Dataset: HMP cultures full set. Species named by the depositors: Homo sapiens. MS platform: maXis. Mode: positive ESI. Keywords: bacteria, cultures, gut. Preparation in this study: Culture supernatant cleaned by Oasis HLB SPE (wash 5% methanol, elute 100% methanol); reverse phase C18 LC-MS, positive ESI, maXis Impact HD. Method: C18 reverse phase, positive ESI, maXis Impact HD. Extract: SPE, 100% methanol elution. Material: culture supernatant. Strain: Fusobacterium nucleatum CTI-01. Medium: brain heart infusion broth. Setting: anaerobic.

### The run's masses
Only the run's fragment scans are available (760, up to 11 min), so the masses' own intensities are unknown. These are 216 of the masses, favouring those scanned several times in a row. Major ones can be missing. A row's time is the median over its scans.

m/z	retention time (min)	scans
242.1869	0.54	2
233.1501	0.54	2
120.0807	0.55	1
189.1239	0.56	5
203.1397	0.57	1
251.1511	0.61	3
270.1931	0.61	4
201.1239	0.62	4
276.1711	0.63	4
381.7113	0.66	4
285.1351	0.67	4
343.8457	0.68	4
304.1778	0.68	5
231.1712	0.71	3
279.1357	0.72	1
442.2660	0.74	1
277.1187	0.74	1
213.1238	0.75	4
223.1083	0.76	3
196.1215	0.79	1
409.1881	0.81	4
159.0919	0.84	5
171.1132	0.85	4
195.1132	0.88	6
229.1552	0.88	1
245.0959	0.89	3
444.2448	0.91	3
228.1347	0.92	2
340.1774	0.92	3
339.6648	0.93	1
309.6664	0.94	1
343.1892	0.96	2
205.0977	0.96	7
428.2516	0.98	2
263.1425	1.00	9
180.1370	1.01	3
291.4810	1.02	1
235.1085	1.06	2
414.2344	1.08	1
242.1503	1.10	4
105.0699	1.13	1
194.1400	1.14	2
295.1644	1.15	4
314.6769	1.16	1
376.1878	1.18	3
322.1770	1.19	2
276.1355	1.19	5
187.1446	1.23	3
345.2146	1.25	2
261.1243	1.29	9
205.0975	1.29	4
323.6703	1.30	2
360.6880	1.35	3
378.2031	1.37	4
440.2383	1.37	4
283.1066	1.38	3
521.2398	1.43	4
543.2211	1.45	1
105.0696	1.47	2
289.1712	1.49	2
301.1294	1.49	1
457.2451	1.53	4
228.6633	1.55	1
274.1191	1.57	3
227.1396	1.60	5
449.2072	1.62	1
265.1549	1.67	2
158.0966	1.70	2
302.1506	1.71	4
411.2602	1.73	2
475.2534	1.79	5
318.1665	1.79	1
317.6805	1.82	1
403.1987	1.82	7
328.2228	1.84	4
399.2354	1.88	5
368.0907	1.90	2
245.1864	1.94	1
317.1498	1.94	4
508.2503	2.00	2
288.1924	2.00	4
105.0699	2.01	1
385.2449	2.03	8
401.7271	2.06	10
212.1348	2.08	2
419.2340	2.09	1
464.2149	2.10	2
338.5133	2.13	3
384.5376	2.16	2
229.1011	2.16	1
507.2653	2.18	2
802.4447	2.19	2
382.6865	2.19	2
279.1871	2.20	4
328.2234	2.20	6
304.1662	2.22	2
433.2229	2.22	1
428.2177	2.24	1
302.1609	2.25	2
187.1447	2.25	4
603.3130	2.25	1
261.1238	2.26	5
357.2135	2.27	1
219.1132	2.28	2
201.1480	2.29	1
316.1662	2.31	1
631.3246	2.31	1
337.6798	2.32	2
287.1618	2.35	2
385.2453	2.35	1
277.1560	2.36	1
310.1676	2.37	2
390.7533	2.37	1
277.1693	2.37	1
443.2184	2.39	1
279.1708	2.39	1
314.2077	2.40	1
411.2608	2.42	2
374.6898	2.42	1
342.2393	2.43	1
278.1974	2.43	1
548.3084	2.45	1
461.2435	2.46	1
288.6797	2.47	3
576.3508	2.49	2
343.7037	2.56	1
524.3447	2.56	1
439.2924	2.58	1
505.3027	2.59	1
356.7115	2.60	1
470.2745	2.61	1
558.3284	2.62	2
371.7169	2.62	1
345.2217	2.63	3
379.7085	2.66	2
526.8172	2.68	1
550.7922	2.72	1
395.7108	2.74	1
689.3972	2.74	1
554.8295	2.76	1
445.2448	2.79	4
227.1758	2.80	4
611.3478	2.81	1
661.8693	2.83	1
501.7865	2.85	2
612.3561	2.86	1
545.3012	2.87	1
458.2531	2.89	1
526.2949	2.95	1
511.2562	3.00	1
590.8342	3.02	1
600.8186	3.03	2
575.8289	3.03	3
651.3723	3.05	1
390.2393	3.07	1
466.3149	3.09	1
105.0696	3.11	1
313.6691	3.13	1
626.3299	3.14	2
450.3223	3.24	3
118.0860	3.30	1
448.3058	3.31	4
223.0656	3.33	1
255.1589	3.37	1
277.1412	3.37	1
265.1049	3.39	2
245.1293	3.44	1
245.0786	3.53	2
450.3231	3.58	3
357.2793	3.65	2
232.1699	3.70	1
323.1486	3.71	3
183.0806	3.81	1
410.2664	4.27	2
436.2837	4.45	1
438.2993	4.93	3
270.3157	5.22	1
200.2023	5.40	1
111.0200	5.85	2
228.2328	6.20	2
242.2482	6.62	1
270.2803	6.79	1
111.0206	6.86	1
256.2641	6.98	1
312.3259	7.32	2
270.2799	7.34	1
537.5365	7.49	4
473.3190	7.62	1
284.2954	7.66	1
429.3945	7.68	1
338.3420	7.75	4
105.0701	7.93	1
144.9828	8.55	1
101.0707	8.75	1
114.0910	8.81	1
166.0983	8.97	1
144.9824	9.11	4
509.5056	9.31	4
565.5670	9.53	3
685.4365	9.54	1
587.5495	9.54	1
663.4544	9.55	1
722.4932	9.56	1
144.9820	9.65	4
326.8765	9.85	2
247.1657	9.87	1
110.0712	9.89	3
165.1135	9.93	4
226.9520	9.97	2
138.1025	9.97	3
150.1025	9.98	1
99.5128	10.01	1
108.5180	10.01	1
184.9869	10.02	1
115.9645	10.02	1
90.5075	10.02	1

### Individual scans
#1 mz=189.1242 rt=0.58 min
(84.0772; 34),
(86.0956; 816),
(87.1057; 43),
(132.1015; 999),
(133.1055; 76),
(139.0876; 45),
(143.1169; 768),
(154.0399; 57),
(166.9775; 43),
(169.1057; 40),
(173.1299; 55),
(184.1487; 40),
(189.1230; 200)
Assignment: Putatively Gly-Leu (C8H16N2O3, [M+H]+): C(N)C(=O)NC(CC(C)C)C(=O)O The isomer Gly-Ile (CCC(C)C(NC(=O)CN)C(=O)O) fits about as well.
Annotated peaks: 86.0956: C5H12N+; 132.1015: C6H14NO2+; 143.1169: C7H15N2O+

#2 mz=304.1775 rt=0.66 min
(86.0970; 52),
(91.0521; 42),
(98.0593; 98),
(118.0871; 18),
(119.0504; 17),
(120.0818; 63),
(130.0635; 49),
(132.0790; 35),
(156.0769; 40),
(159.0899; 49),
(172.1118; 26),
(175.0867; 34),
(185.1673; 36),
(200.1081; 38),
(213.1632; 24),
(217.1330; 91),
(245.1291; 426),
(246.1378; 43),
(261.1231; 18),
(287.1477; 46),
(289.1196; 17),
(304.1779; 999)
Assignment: [M+H]+ of C15H21N5O2; probably N=C(N)NCCCC1NC(=O)C(Cc2ccccc2)NC1=O or a near isomer. Estimated probability 0.73. Likely class: Carboxylic acids and derivatives.
Annotated peaks: 86.0970: C5H12N+; 98.0593: C5H8NO+; 118.0871: C5H12NO2+; 130.0635: C9H8N+; 156.0769: C6H10N3O2+; 172.1118: C12H14N+; 175.0867: C10H11N2O+; 217.1330: C13H17N2O+; 245.1291: C14H17N2O2+; 287.1477: C15H19N4O2+; 304.1779: precursor

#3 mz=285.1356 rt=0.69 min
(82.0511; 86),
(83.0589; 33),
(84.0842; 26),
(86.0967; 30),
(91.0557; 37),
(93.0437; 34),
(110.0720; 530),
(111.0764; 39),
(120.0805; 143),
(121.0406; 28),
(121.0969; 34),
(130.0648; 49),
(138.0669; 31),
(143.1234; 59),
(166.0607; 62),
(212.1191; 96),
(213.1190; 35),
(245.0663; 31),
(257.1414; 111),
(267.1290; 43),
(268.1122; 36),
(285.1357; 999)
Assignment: [M+H]+ of C15H16N4O2; a weak lead is CYCLO(-HIS-PHE), O=C1NC(Cc2cnc[nH]2)C(=O)NC1Cc1ccccc1 or something close to it. Estimated probability 0.66. Likely class: Carboxylic acids and derivatives.
Annotated peaks: 83.0589: C4H7N2+; 86.0967: C5H12N+; 93.0437: C5H5N2+; 130.0648: C9H8N+; 166.0607: C7H8N3O2+; 285.1357: precursor

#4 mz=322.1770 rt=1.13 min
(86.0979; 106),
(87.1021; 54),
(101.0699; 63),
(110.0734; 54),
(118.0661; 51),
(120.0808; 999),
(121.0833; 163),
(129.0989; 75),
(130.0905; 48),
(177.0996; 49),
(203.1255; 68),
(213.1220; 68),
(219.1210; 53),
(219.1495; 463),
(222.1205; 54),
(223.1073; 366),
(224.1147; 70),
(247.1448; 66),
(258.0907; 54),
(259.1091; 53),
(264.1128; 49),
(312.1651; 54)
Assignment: [M+H]+ of C16H23N3O4; probably Val-Phe-Gly, CC(C)C(N)C(=O)NC(Cc1ccccc1)C(=O)NCC(=O)O or a near isomer. Estimated probability 0.73. Likely class: Polypeptides.
Annotated peaks: 101.0699: C4H9N2O+; 213.1220: C10H17N2O3+; 219.1495: C13H19N2O+; 223.1073: C11H15N2O3+; 247.1448: C14H19N2O2+

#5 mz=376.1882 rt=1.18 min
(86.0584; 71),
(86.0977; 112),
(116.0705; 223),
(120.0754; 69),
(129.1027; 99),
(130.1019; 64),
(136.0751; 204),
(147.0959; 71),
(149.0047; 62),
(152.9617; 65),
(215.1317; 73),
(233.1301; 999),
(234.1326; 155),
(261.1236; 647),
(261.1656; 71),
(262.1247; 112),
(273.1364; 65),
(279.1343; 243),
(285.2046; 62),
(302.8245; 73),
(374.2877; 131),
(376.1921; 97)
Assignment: [M+H]+ of C19H25N3O5; a weak lead is Pro-Tyr-Pro, O=C(NC(Cc1ccc(O)cc1)C(=O)N1CCCC1C(=O)O)C1CCCN1 or something close to it. Estimated probability 0.68.
Annotated peaks: 116.0705: C5H10NO2+; 129.1027: C6H13N2O+; 136.0751: C8H10NO+; 233.1301: C18H17+; 261.1236: C14H17N2O3+; 279.1343: C14H19N2O4+

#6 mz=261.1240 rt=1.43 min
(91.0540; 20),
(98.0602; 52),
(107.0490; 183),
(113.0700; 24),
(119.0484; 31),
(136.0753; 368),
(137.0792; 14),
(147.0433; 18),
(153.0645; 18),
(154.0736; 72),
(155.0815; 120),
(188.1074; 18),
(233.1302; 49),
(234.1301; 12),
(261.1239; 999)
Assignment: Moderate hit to cyclo(tyrosyl-prolyl), O=C1C(Cc2ccc(O)cc2)N=C(O)C2CCCN12; C14H16N2O3 as [M+H]+. The formula is firmer than the structure. (Organic acids and derivatives > Carboxylic acids and derivatives).
Annotated peaks: 91.0540: C7H7+; 98.0602: C5H8NO+; 107.0490: C7H7O+; 113.0700: C5H9N2O+; 119.0484: C8H7O+; 136.0753: C8H10NO+; 147.0433: C9H7O2+; 153.0645: C7H9N2O2+; 154.0736: C7H10N2O2+•; 155.0815: C7H11N2O2+; 188.1074: C12H14NO+; 261.1239: precursor

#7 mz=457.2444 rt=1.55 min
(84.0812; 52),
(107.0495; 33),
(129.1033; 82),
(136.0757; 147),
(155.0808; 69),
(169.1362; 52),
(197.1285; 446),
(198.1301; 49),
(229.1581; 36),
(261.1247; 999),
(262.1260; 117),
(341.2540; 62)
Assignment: [M+H]+ of C24H32N4O5; a weak lead is Mabetailiamide, CC(C)C1NC(=O)C2CCCN2C(=O)C(Cc2ccc(O)cc2)NC(=O)C2CCCN2C1=O or something close to it. Estimated probability 0.57. Likely class: Carboxylic acids and derivatives.
Annotated peaks: 84.0812: C5H10N+; 136.0757: C8H10NO+; 155.0808: C7H11N2O2+; 197.1285: C10H17N2O2+

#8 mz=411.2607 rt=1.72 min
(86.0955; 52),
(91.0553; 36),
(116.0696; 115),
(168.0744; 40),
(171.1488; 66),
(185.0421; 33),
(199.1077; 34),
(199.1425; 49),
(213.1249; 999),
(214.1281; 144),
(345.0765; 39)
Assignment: [M+H]+ of C20H34N4O5; probably CC(C)C(N)C(=O)NC(C(=O)N1CCCC1C(=O)N1CCCC1C(=O)O)C(C)C or a near isomer. Estimated probability 0.73. Likely class: Polypeptides.
Annotated peaks: 86.0955: C5H12N+; 116.0696: C5H10NO2+; 171.1488: C9H19N2O+; 199.1425: C10H19N2O2+; 213.1249: C13H15N3+•

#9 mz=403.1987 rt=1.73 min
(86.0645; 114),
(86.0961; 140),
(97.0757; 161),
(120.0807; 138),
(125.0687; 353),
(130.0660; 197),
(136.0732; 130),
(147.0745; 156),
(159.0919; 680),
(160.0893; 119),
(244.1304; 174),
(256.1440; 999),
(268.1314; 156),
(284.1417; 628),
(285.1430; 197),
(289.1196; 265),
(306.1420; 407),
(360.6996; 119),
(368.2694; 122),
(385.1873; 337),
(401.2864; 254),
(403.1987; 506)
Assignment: [M+H]+ of C20H26N4O5; a weak lead is CC(O)C(NC(=O)C(Cc1c[nH]c2ccccc12)NC(=O)C1CCCN1)C(=O)O or something close to it. Estimated probability 0.62. Likely class: Carboxylic acids and derivatives.
Annotated peaks: 86.0961: C5H12N+; 97.0757: C5H9N2+; 159.0919: C10H11N2+; 256.1440: C15H18N3O+; 268.1314: C17H18NO2+; 284.1417: C18H20O3+•; 306.1420: C15H20N3O4+; 385.1873: C20H25N4O4+; 403.1987: precursor

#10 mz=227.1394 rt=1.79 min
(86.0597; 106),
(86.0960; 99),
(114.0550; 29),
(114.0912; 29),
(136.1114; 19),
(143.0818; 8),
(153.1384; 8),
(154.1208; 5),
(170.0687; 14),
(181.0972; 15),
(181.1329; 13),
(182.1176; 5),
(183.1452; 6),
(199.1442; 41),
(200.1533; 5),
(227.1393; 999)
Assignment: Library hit: cyclo(L-Leu-L-4-Hyp); C11H18N2O3; [M+H]+; CC(C)CC1NC(=O)C2CC(O)CN2C1=O. A positional isomer or stereoisomer could give the same spectrum.
Annotated peaks: 86.0597: C4H8NO+; 86.0960: C5H12N+; 114.0550: C5H8NO2+; 114.0912: C6H12NO+; 136.1114: C9H14N+; 143.0818: C6H11N2O2+; 153.1384: C9H17N2+; 181.1329: C10H17N2O+; 199.1442: C10H19N2O2+; 227.1393: precursor

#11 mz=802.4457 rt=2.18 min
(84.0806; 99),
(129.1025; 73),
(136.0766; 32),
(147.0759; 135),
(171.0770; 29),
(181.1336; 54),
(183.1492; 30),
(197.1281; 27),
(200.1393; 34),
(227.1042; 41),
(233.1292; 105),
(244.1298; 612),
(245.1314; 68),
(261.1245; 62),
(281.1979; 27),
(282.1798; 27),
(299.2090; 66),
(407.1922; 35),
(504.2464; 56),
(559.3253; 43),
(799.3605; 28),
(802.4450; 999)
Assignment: [M+H]+ of C38H59N9O10; a weak lead is CC(NC(=O)C(N)CCCCN)C(=O)NC(C(=O)N1CCCC1C(=O)NC(Cc1ccc(O)cc1)C(=O)N1CCCC1C(=O)NC(CCC(N)=O)C(=O)O)C(C)C or something close to it. Estimated probability 0.55. Likely class: Carboxylic acids and derivatives.
Annotated peaks: 84.0806: C5H10N+; 129.1025: C6H13N2O+; 147.0759: C5H11N2O3+; 171.0770: C7H11N2O3+; 181.1336: C10H17N2O+; 183.1492: C10H19N2O+; 197.1281: C10H17N2O2+; 200.1393: C9H18N3O2+; 227.1042: C11H11N6+; 233.1292: C13H17N2O2+; 802.4450: precursor

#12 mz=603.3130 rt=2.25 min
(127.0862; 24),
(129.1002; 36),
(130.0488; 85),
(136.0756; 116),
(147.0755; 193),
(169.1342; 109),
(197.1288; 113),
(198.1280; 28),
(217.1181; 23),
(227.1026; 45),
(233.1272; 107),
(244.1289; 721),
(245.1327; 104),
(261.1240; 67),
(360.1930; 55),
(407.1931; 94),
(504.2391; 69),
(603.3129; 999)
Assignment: [M+H]+ of C29H42N6O8; probably CC(C)C(N)C(=O)N1CCCC1C(=O)NC(Cc1ccc(O)cc1)C(=O)N1CCCC1C(=O)NC(CCC(N)=O)C(=O)O or a near isomer. Estimated probability 0.76. Likely class: Polypeptides.
Annotated peaks: 130.0488: C5H8NO3+; 136.0756: C8H10NO+; 147.0755: C5H11N2O3+; 169.1342: C9H17N2O+; 197.1288: C10H17N2O2+; 233.1272: C13H17N2O2+; 244.1289: C10H18N3O4+; 261.1240: C14H17N2O3+; 603.3129: precursor

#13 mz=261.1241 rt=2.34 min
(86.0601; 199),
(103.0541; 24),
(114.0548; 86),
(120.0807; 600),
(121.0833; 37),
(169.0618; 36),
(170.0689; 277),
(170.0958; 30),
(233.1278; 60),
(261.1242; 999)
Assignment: Level 3: C14H16N2O3 | [M+H]+ | cyclo(Phe-4-Hyp) or isomer | C1(=O)C(Cc2ccccc2)NC(=O)C2CC(O)CN12. (Carboxylic acids and derivatives).
Annotated peaks: 103.0541: C8H7+; 114.0548: C5H8NO2+; 170.0689: C7H10N2O3+•; 233.1278: C13H17N2O2+; 261.1242: precursor

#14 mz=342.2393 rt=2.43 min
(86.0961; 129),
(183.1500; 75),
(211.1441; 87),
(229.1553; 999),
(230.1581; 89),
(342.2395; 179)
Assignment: [M+H]+ of diprotin A (C17H31N3O4); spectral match. CCC(C)C(N)C(=O)N1CCCC1C(=O)NC(C(=O)O)C(C)CC A positional isomer or stereoisomer could give the same spectrum. (Carboxylic acids and derivatives).
Annotated peaks: 86.0961: C5H12N+; 183.1500: C10H19N2O+; 211.1441: C11H19N2O2+; 229.1553: C11H21N2O3+; 342.2395: precursor

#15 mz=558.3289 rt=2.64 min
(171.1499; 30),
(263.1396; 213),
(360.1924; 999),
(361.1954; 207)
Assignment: [M+H]+ of C29H43N5O6; probably CC(C)C(N)C(=O)NC(C(=O)N1CCCC1C(=O)N1CCCC1C(=O)NC(Cc1ccccc1)C(=O)O)C(C)C or a near isomer. Estimated probability 0.77. Likely class: Polypeptides.
Annotated peaks: 263.1396: C14H19N2O3+; 360.1924: C19H26N3O4+

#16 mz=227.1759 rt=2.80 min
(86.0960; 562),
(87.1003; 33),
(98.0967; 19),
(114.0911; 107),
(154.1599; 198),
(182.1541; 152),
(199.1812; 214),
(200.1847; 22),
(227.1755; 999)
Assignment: [M+H]+ of C12H22N2O2; a weak lead is Cyclo(L-leucyl-leucyl), CC(C)CC1NC(=O)C(CC(C)C)NC1=O or something close to it. Estimated probability 0.51. Likely class: Carboxylic acids and derivatives.
Annotated peaks: 86.0960: C5H12N+; 114.0911: C6H12NO+; 182.1541: C11H20NO+; 199.1812: C11H23N2O+; 227.1755: precursor

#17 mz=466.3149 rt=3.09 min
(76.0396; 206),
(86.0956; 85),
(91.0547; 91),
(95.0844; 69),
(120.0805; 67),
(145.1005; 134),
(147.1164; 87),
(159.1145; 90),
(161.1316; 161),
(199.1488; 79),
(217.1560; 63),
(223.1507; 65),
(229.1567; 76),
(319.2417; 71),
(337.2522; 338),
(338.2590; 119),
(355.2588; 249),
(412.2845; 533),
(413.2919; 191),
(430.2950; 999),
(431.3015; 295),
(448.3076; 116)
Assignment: [M+H]+ of C26H43NO6; a weak lead is glycohyocholic acid, CC(CCC(=O)NCC(=O)O)C1CCC2C3C(O)C(O)C4CC(O)CCC4(C)C3CCC12C or something close to it. Estimated probability 0.56. Likely class: Steroids and steroid derivatives.
Annotated peaks: 76.0396: C2H6NO2+; 86.0956: C5H12N+; 91.0547: C7H7+; 95.0844: C7H11+; 145.1005: C11H13+; 147.1164: C11H15+; 161.1316: C12H17+; 199.1488: C15H19+; 229.1567: C16H21O+; 319.2417: C24H31+; 337.2522: C24H33O+; 338.2590: C24H34O+•; 412.2845: C26H38NO3+; 413.2919: C26H39NO3+•; 430.2950: C26H40NO4+; 431.3015: C26H41NO4+•; 448.3076: C26H42NO5+

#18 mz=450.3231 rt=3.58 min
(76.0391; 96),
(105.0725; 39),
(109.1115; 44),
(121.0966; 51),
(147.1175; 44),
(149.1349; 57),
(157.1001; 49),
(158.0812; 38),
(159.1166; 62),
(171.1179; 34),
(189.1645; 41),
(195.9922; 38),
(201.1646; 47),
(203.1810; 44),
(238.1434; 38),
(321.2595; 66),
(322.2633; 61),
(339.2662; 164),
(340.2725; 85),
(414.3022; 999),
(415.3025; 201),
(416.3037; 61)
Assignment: [M+H]+ of C26H43NO5: Glycoursodeoxycholic acid, CC(CCC(=O)NCC(=O)O)C1CCC2C3C(O)CC4CC(O)CCC4(C)C3CCC12C, or an isomer much like it. Estimated probability 0.92. Likely class: Steroids and steroid derivatives.
Annotated peaks: 76.0391: C2H6NO2+; 147.1175: C11H15+; 157.1001: C12H13+; 159.1166: C12H15+; 189.1645: C14H21+; 201.1646: C15H21+; 339.2662: C24H35O+; 414.3022: C26H40NO3+

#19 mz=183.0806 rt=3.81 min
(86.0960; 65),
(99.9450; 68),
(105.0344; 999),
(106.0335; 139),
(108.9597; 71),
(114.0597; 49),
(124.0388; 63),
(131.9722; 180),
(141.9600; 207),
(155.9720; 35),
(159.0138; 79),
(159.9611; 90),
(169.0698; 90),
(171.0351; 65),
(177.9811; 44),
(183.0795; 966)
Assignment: Likely Benzophenone, O=C(c1ccccc1)c1ccccc1 (C13H10O, [M+H]+). Estimated probability 0.87. Likely class: Benzene and substituted derivatives. This scan alone may not settle the call.
Annotated peaks: 105.0344: C7H5O+ benzoyl; 183.0795: precursor
Ranked candidates for C13H10O [M+H]+: Benzophenone, O=C(c1ccccc1)c1ccccc1 87%; other 13%

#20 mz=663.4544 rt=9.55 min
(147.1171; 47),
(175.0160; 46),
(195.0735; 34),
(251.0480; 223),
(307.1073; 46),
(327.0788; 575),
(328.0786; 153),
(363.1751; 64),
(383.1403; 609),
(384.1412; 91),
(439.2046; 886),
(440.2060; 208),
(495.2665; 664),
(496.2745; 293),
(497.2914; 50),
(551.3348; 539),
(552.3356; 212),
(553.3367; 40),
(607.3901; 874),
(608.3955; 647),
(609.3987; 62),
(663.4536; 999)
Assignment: [M+H]+ of Tris(2,4-di-tert-butylphenyl)phosphate (C42H63O4P); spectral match. CC(C)(C)c1ccc(OP(=O)(Oc2ccc(C(C)(C)C)cc2C(C)(C)C)Oc2ccc(C(C)(C)C)cc2C(C)(C)C)c(C(C)(C)C)c1. Belongs to Organic acids and derivatives > Organic phosphoric acids and derivatives.
Annotated peaks: 383.1403: C22H24O4P+; 439.2046: C26H32O4P+; 495.2665: C30H40O4P+; 496.2745: C30H41O4P+•; 607.3901: C38H56O4P+; 608.3955: C38H57O4P+•; 663.4536: precursor

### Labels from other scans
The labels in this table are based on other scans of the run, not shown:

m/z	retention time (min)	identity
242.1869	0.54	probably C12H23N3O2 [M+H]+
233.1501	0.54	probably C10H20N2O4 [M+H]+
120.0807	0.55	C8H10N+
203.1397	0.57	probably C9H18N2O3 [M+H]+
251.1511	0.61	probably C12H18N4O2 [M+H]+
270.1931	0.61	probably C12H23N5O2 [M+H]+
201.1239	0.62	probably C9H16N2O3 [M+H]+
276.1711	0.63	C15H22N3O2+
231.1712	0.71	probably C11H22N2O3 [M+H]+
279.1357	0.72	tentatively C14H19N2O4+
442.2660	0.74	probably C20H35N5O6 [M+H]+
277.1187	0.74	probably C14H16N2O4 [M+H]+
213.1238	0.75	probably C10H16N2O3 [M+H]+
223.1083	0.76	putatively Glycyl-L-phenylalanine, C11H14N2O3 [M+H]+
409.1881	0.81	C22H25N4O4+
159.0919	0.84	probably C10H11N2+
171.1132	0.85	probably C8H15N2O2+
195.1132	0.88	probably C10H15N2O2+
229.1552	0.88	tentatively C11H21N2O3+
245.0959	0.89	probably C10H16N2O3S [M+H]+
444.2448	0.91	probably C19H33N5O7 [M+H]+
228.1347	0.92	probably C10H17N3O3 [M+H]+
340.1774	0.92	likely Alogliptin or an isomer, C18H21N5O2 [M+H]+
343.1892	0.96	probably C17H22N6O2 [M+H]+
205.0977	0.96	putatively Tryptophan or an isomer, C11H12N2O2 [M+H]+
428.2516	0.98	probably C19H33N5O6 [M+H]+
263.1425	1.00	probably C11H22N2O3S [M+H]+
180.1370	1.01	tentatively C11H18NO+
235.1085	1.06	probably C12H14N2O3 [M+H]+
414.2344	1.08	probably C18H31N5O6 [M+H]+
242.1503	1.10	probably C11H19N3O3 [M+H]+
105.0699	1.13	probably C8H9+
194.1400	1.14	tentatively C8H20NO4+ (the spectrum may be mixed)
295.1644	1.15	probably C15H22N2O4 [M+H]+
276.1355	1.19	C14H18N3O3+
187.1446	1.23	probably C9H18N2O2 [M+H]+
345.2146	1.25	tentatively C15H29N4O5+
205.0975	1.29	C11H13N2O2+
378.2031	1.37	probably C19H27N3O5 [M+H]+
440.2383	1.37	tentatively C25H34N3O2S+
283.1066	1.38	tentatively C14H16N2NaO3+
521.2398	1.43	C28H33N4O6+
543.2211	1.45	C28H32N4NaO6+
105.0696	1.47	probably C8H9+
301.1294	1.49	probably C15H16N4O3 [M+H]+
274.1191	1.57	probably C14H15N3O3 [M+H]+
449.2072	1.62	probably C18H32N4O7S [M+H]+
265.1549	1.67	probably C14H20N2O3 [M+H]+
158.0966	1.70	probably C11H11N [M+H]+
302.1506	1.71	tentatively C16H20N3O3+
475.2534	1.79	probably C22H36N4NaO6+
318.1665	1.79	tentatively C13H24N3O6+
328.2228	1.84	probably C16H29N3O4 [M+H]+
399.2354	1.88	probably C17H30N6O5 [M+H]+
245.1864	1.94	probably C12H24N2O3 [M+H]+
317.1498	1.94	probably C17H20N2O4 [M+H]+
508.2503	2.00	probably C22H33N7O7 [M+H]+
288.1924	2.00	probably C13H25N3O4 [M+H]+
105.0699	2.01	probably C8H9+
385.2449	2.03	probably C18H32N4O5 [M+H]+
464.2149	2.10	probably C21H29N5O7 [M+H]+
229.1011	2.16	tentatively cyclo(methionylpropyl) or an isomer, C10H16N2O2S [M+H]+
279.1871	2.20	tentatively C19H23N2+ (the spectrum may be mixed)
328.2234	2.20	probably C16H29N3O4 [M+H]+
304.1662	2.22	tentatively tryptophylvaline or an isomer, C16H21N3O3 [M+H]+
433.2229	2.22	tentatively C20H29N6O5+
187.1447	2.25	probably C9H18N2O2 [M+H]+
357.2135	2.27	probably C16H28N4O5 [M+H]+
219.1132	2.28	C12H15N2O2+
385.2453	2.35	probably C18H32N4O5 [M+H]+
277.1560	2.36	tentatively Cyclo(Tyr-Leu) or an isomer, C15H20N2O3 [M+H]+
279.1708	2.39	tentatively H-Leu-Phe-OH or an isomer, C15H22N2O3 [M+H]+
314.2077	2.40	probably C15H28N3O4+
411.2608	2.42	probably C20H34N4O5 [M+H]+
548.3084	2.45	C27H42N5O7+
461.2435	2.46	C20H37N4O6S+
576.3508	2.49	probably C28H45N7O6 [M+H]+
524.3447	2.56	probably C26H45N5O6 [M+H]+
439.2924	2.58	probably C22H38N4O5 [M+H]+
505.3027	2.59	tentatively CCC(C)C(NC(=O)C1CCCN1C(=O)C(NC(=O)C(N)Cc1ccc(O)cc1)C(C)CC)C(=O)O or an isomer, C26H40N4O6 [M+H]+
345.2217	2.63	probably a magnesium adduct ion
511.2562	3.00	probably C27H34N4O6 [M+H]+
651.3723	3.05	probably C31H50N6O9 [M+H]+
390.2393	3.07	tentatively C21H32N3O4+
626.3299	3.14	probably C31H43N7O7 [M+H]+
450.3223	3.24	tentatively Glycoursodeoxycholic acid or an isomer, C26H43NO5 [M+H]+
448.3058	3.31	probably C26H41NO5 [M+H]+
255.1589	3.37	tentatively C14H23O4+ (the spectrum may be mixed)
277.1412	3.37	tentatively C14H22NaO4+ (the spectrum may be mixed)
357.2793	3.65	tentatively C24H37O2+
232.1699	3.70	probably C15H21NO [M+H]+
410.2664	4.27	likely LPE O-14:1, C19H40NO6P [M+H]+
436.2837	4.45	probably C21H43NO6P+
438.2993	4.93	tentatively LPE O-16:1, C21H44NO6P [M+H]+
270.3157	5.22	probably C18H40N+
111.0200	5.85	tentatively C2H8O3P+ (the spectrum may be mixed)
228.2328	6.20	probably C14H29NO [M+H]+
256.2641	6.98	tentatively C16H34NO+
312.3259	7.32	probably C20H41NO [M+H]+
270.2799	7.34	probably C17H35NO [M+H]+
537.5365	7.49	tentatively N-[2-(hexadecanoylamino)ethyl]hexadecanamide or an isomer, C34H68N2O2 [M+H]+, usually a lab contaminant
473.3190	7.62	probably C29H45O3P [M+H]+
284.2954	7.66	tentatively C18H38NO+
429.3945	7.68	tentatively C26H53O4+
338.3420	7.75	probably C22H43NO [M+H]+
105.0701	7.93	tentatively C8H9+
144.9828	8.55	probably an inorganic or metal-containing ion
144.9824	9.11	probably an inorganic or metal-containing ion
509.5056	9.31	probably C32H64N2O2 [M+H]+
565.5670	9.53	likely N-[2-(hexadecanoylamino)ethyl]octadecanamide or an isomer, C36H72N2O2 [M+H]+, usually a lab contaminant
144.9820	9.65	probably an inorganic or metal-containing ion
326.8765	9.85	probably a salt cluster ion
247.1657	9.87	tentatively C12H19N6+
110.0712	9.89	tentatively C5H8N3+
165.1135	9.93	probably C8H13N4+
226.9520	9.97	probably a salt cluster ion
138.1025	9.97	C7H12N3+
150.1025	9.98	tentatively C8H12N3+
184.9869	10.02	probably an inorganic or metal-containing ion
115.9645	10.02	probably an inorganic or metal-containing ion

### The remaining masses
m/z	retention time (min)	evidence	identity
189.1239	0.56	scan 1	putatively Gly-Leu or an isomer, C8H16N2O3 [M+H]+
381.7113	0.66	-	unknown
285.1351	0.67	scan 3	tentatively CYCLO(-HIS-PHE) or an isomer, C15H16N4O2 [M+H]+
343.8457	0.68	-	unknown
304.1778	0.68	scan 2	likely N=C(N)NCCCC1NC(=O)C(Cc2ccccc2)NC1=O or an isomer, C15H21N5O2 [M+H]+
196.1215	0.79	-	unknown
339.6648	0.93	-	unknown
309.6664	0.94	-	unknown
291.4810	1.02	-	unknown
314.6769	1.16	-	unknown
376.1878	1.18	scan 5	tentatively Pro-Tyr-Pro or an isomer, C19H25N3O5 [M+H]+
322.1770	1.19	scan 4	likely Val-Phe-Gly or an isomer, C16H23N3O4 [M+H]+
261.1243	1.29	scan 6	tentatively cyclo(tyrosyl-prolyl) or an isomer, C14H16N2O3 [M+H]+
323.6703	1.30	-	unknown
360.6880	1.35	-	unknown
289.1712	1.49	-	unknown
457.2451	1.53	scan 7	tentatively Mabetailiamide or an isomer, C24H32N4O5 [M+H]+
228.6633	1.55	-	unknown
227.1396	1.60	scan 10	putatively cyclo(L-Leu-L-4-Hyp) or an isomer, C11H18N2O3 [M+H]+
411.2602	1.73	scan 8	likely CC(C)C(N)C(=O)NC(C(=O)N1CCCC1C(=O)N1CCCC1C(=O)O)C(C)C or an isomer, C20H34N4O5 [M+H]+
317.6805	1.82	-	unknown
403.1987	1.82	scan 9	tentatively CC(O)C(NC(=O)C(Cc1c[nH]c2ccccc12)NC(=O)C1CCCN1)C(=O)O or an isomer, C20H26N4O5 [M+H]+
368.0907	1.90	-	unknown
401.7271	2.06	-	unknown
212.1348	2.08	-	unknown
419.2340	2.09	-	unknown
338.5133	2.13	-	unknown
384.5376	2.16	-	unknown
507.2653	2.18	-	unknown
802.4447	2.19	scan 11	tentatively CC(NC(=O)C(N)CCCCN)C(=O)NC(C(=O)N1CCCC1C(=O)NC(Cc1ccc(O)cc1)C(=O)N1CCCC1C(=O)NC(CCC(N)=O)C(=O)O)C(C)C or an isomer, C38H59N9O10 [M+H]+
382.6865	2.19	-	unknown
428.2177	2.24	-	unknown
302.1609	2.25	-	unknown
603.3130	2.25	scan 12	likely CC(C)C(N)C(=O)N1CCCC1C(=O)NC(Cc1ccc(O)cc1)C(=O)N1CCCC1C(=O)NC(CCC(N)=O)C(=O)O or an isomer, C29H42N6O8 [M+H]+
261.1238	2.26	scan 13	tentatively cyclo(Phe-4-Hyp) or an isomer, C14H16N2O3 [M+H]+
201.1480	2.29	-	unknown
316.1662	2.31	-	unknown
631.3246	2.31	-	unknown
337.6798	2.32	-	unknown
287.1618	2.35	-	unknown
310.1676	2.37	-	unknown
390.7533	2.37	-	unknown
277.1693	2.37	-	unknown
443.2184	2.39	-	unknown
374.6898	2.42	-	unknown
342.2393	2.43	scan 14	putatively diprotin A or an isomer, C17H31N3O4 [M+H]+
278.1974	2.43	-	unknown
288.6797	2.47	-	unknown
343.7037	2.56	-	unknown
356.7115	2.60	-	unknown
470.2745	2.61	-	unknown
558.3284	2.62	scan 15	likely CC(C)C(N)C(=O)NC(C(=O)N1CCCC1C(=O)N1CCCC1C(=O)NC(Cc1ccccc1)C(=O)O)C(C)C or an isomer, C29H43N5O6 [M+H]+
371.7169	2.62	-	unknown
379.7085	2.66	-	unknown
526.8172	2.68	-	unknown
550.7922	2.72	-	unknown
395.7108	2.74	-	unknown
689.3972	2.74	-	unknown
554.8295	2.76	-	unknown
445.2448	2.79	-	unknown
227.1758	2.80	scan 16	tentatively Cyclo(L-leucyl-leucyl) or an isomer, C12H22N2O2 [M+H]+
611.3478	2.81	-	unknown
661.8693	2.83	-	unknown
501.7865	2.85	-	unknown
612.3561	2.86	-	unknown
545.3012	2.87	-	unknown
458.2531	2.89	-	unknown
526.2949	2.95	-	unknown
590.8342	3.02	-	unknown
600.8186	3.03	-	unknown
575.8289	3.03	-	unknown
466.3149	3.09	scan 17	tentatively glycohyocholic acid or an isomer, C26H43NO6 [M+H]+
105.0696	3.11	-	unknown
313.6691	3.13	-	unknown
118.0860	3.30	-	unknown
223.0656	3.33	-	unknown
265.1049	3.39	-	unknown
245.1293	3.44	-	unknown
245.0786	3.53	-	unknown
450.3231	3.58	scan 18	Glycoursodeoxycholic acid or an isomer, C26H43NO5 [M+H]+
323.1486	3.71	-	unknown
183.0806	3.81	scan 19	likely Benzophenone, C13H10O [M+H]+, usually a lab contaminant
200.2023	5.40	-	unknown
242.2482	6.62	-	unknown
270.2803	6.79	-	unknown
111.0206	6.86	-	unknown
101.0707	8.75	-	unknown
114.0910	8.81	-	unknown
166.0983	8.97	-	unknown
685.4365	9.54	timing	probably [M+Na]+ of the molecule that gives 663.4544 (putatively Tris(2,4-di-tert-butylphenyl)phosphate), usually a lab contaminant
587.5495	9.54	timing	probably [M+Na]+ of the molecule that gives 565.5670 (likely N-[2-(hexadecanoylamino)ethyl]octadecanamide or an isomer), usually a lab contaminant
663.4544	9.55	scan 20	putatively Tris(2,4-di-tert-butylphenyl)phosphate, C42H63O4P [M+H]+, usually a lab contaminant
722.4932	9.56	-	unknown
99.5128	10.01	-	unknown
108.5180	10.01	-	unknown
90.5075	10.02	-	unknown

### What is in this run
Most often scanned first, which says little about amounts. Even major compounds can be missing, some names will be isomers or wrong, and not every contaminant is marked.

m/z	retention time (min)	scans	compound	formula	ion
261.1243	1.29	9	tentatively cyclo(tyrosyl-prolyl) or an isomer	C14H16N2O3	[M+H]+
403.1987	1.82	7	tentatively CC(O)C(NC(=O)C(Cc1c[nH]c2ccccc12)NC(=O)C1CCCN1)C(=O)O or an isomer	C20H26N4O5	[M+H]+
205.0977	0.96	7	putatively Tryptophan or an isomer	C11H12N2O2	[M+H]+
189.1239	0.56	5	putatively Gly-Leu or an isomer	C8H16N2O3	[M+H]+
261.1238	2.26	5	tentatively cyclo(Phe-4-Hyp) or an isomer	C14H16N2O3	[M+H]+
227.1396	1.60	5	putatively cyclo(L-Leu-L-4-Hyp) or an isomer	C11H18N2O3	[M+H]+
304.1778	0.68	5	likely N=C(N)NCCCC1NC(=O)C(Cc2ccccc2)NC1=O or an isomer	C15H21N5O2	[M+H]+
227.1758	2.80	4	tentatively Cyclo(L-leucyl-leucyl) or an isomer	C12H22N2O2	[M+H]+
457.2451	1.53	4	tentatively Mabetailiamide or an isomer	C24H32N4O5	[M+H]+
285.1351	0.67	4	tentatively CYCLO(-HIS-PHE) or an isomer	C15H16N4O2	[M+H]+
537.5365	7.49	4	tentatively N-[2-(hexadecanoylamino)ethyl]hexadecanamide or an isomer, usually a lab contaminant	C34H68N2O2	[M+H]+
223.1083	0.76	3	putatively Glycyl-L-phenylalanine	C11H14N2O3	[M+H]+
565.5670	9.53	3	likely N-[2-(hexadecanoylamino)ethyl]octadecanamide or an isomer, usually a lab contaminant	C36H72N2O2	[M+H]+
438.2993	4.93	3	tentatively LPE O-16:1	C21H44NO6P	[M+H]+
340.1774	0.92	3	likely Alogliptin or an isomer	C18H21N5O2	[M+H]+
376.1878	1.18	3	tentatively Pro-Tyr-Pro or an isomer	C19H25N3O5	[M+H]+
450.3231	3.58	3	Glycoursodeoxycholic acid or an isomer	C26H43NO5	[M+H]+
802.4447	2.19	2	tentatively CC(NC(=O)C(N)CCCCN)C(=O)NC(C(=O)N1CCCC1C(=O)NC(Cc1ccc(O)cc1)C(=O)N1CCCC1C(=O)NC(CCC(N)=O)C(=O)O)C(C)C or an isomer	C38H59N9O10	[M+H]+
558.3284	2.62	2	likely CC(C)C(N)C(=O)NC(C(=O)N1CCCC1C(=O)N1CCCC1C(=O)NC(Cc1ccccc1)C(=O)O)C(C)C or an isomer	C29H43N5O6	[M+H]+
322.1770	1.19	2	likely Val-Phe-Gly or an isomer	C16H23N3O4	[M+H]+
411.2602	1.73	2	likely CC(C)C(N)C(=O)NC(C(=O)N1CCCC1C(=O)N1CCCC1C(=O)O)C(C)C or an isomer	C20H34N4O5	[M+H]+
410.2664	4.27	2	likely LPE O-14:1	C19H40NO6P	[M+H]+
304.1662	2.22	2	tentatively tryptophylvaline or an isomer	C16H21N3O3	[M+H]+
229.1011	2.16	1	tentatively cyclo(methionylpropyl) or an isomer	C10H16N2O2S	[M+H]+
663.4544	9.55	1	putatively Tris(2,4-di-tert-butylphenyl)phosphate, usually a lab contaminant	C42H63O4P	[M+H]+
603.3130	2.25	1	likely CC(C)C(N)C(=O)N1CCCC1C(=O)NC(Cc1ccc(O)cc1)C(=O)N1CCCC1C(=O)NC(CCC(N)=O)C(=O)O or an isomer	C29H42N6O8	[M+H]+
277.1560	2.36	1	tentatively Cyclo(Tyr-Leu) or an isomer	C15H20N2O3	[M+H]+
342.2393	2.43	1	putatively diprotin A or an isomer	C17H31N3O4	[M+H]+
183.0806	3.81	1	likely Benzophenone, usually a lab contaminant	C13H10O	[M+H]+
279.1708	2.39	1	tentatively H-Leu-Phe-OH or an isomer	C15H22N2O3	[M+H]+
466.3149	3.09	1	tentatively glycohyocholic acid or an isomer	C26H43NO6	[M+H]+
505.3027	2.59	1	tentatively CCC(C)C(NC(=O)C1CCCN1C(=O)C(NC(=O)C(N)Cc1ccc(O)cc1)C(C)CC)C(=O)O or an isomer	C26H40N4O6	[M+H]+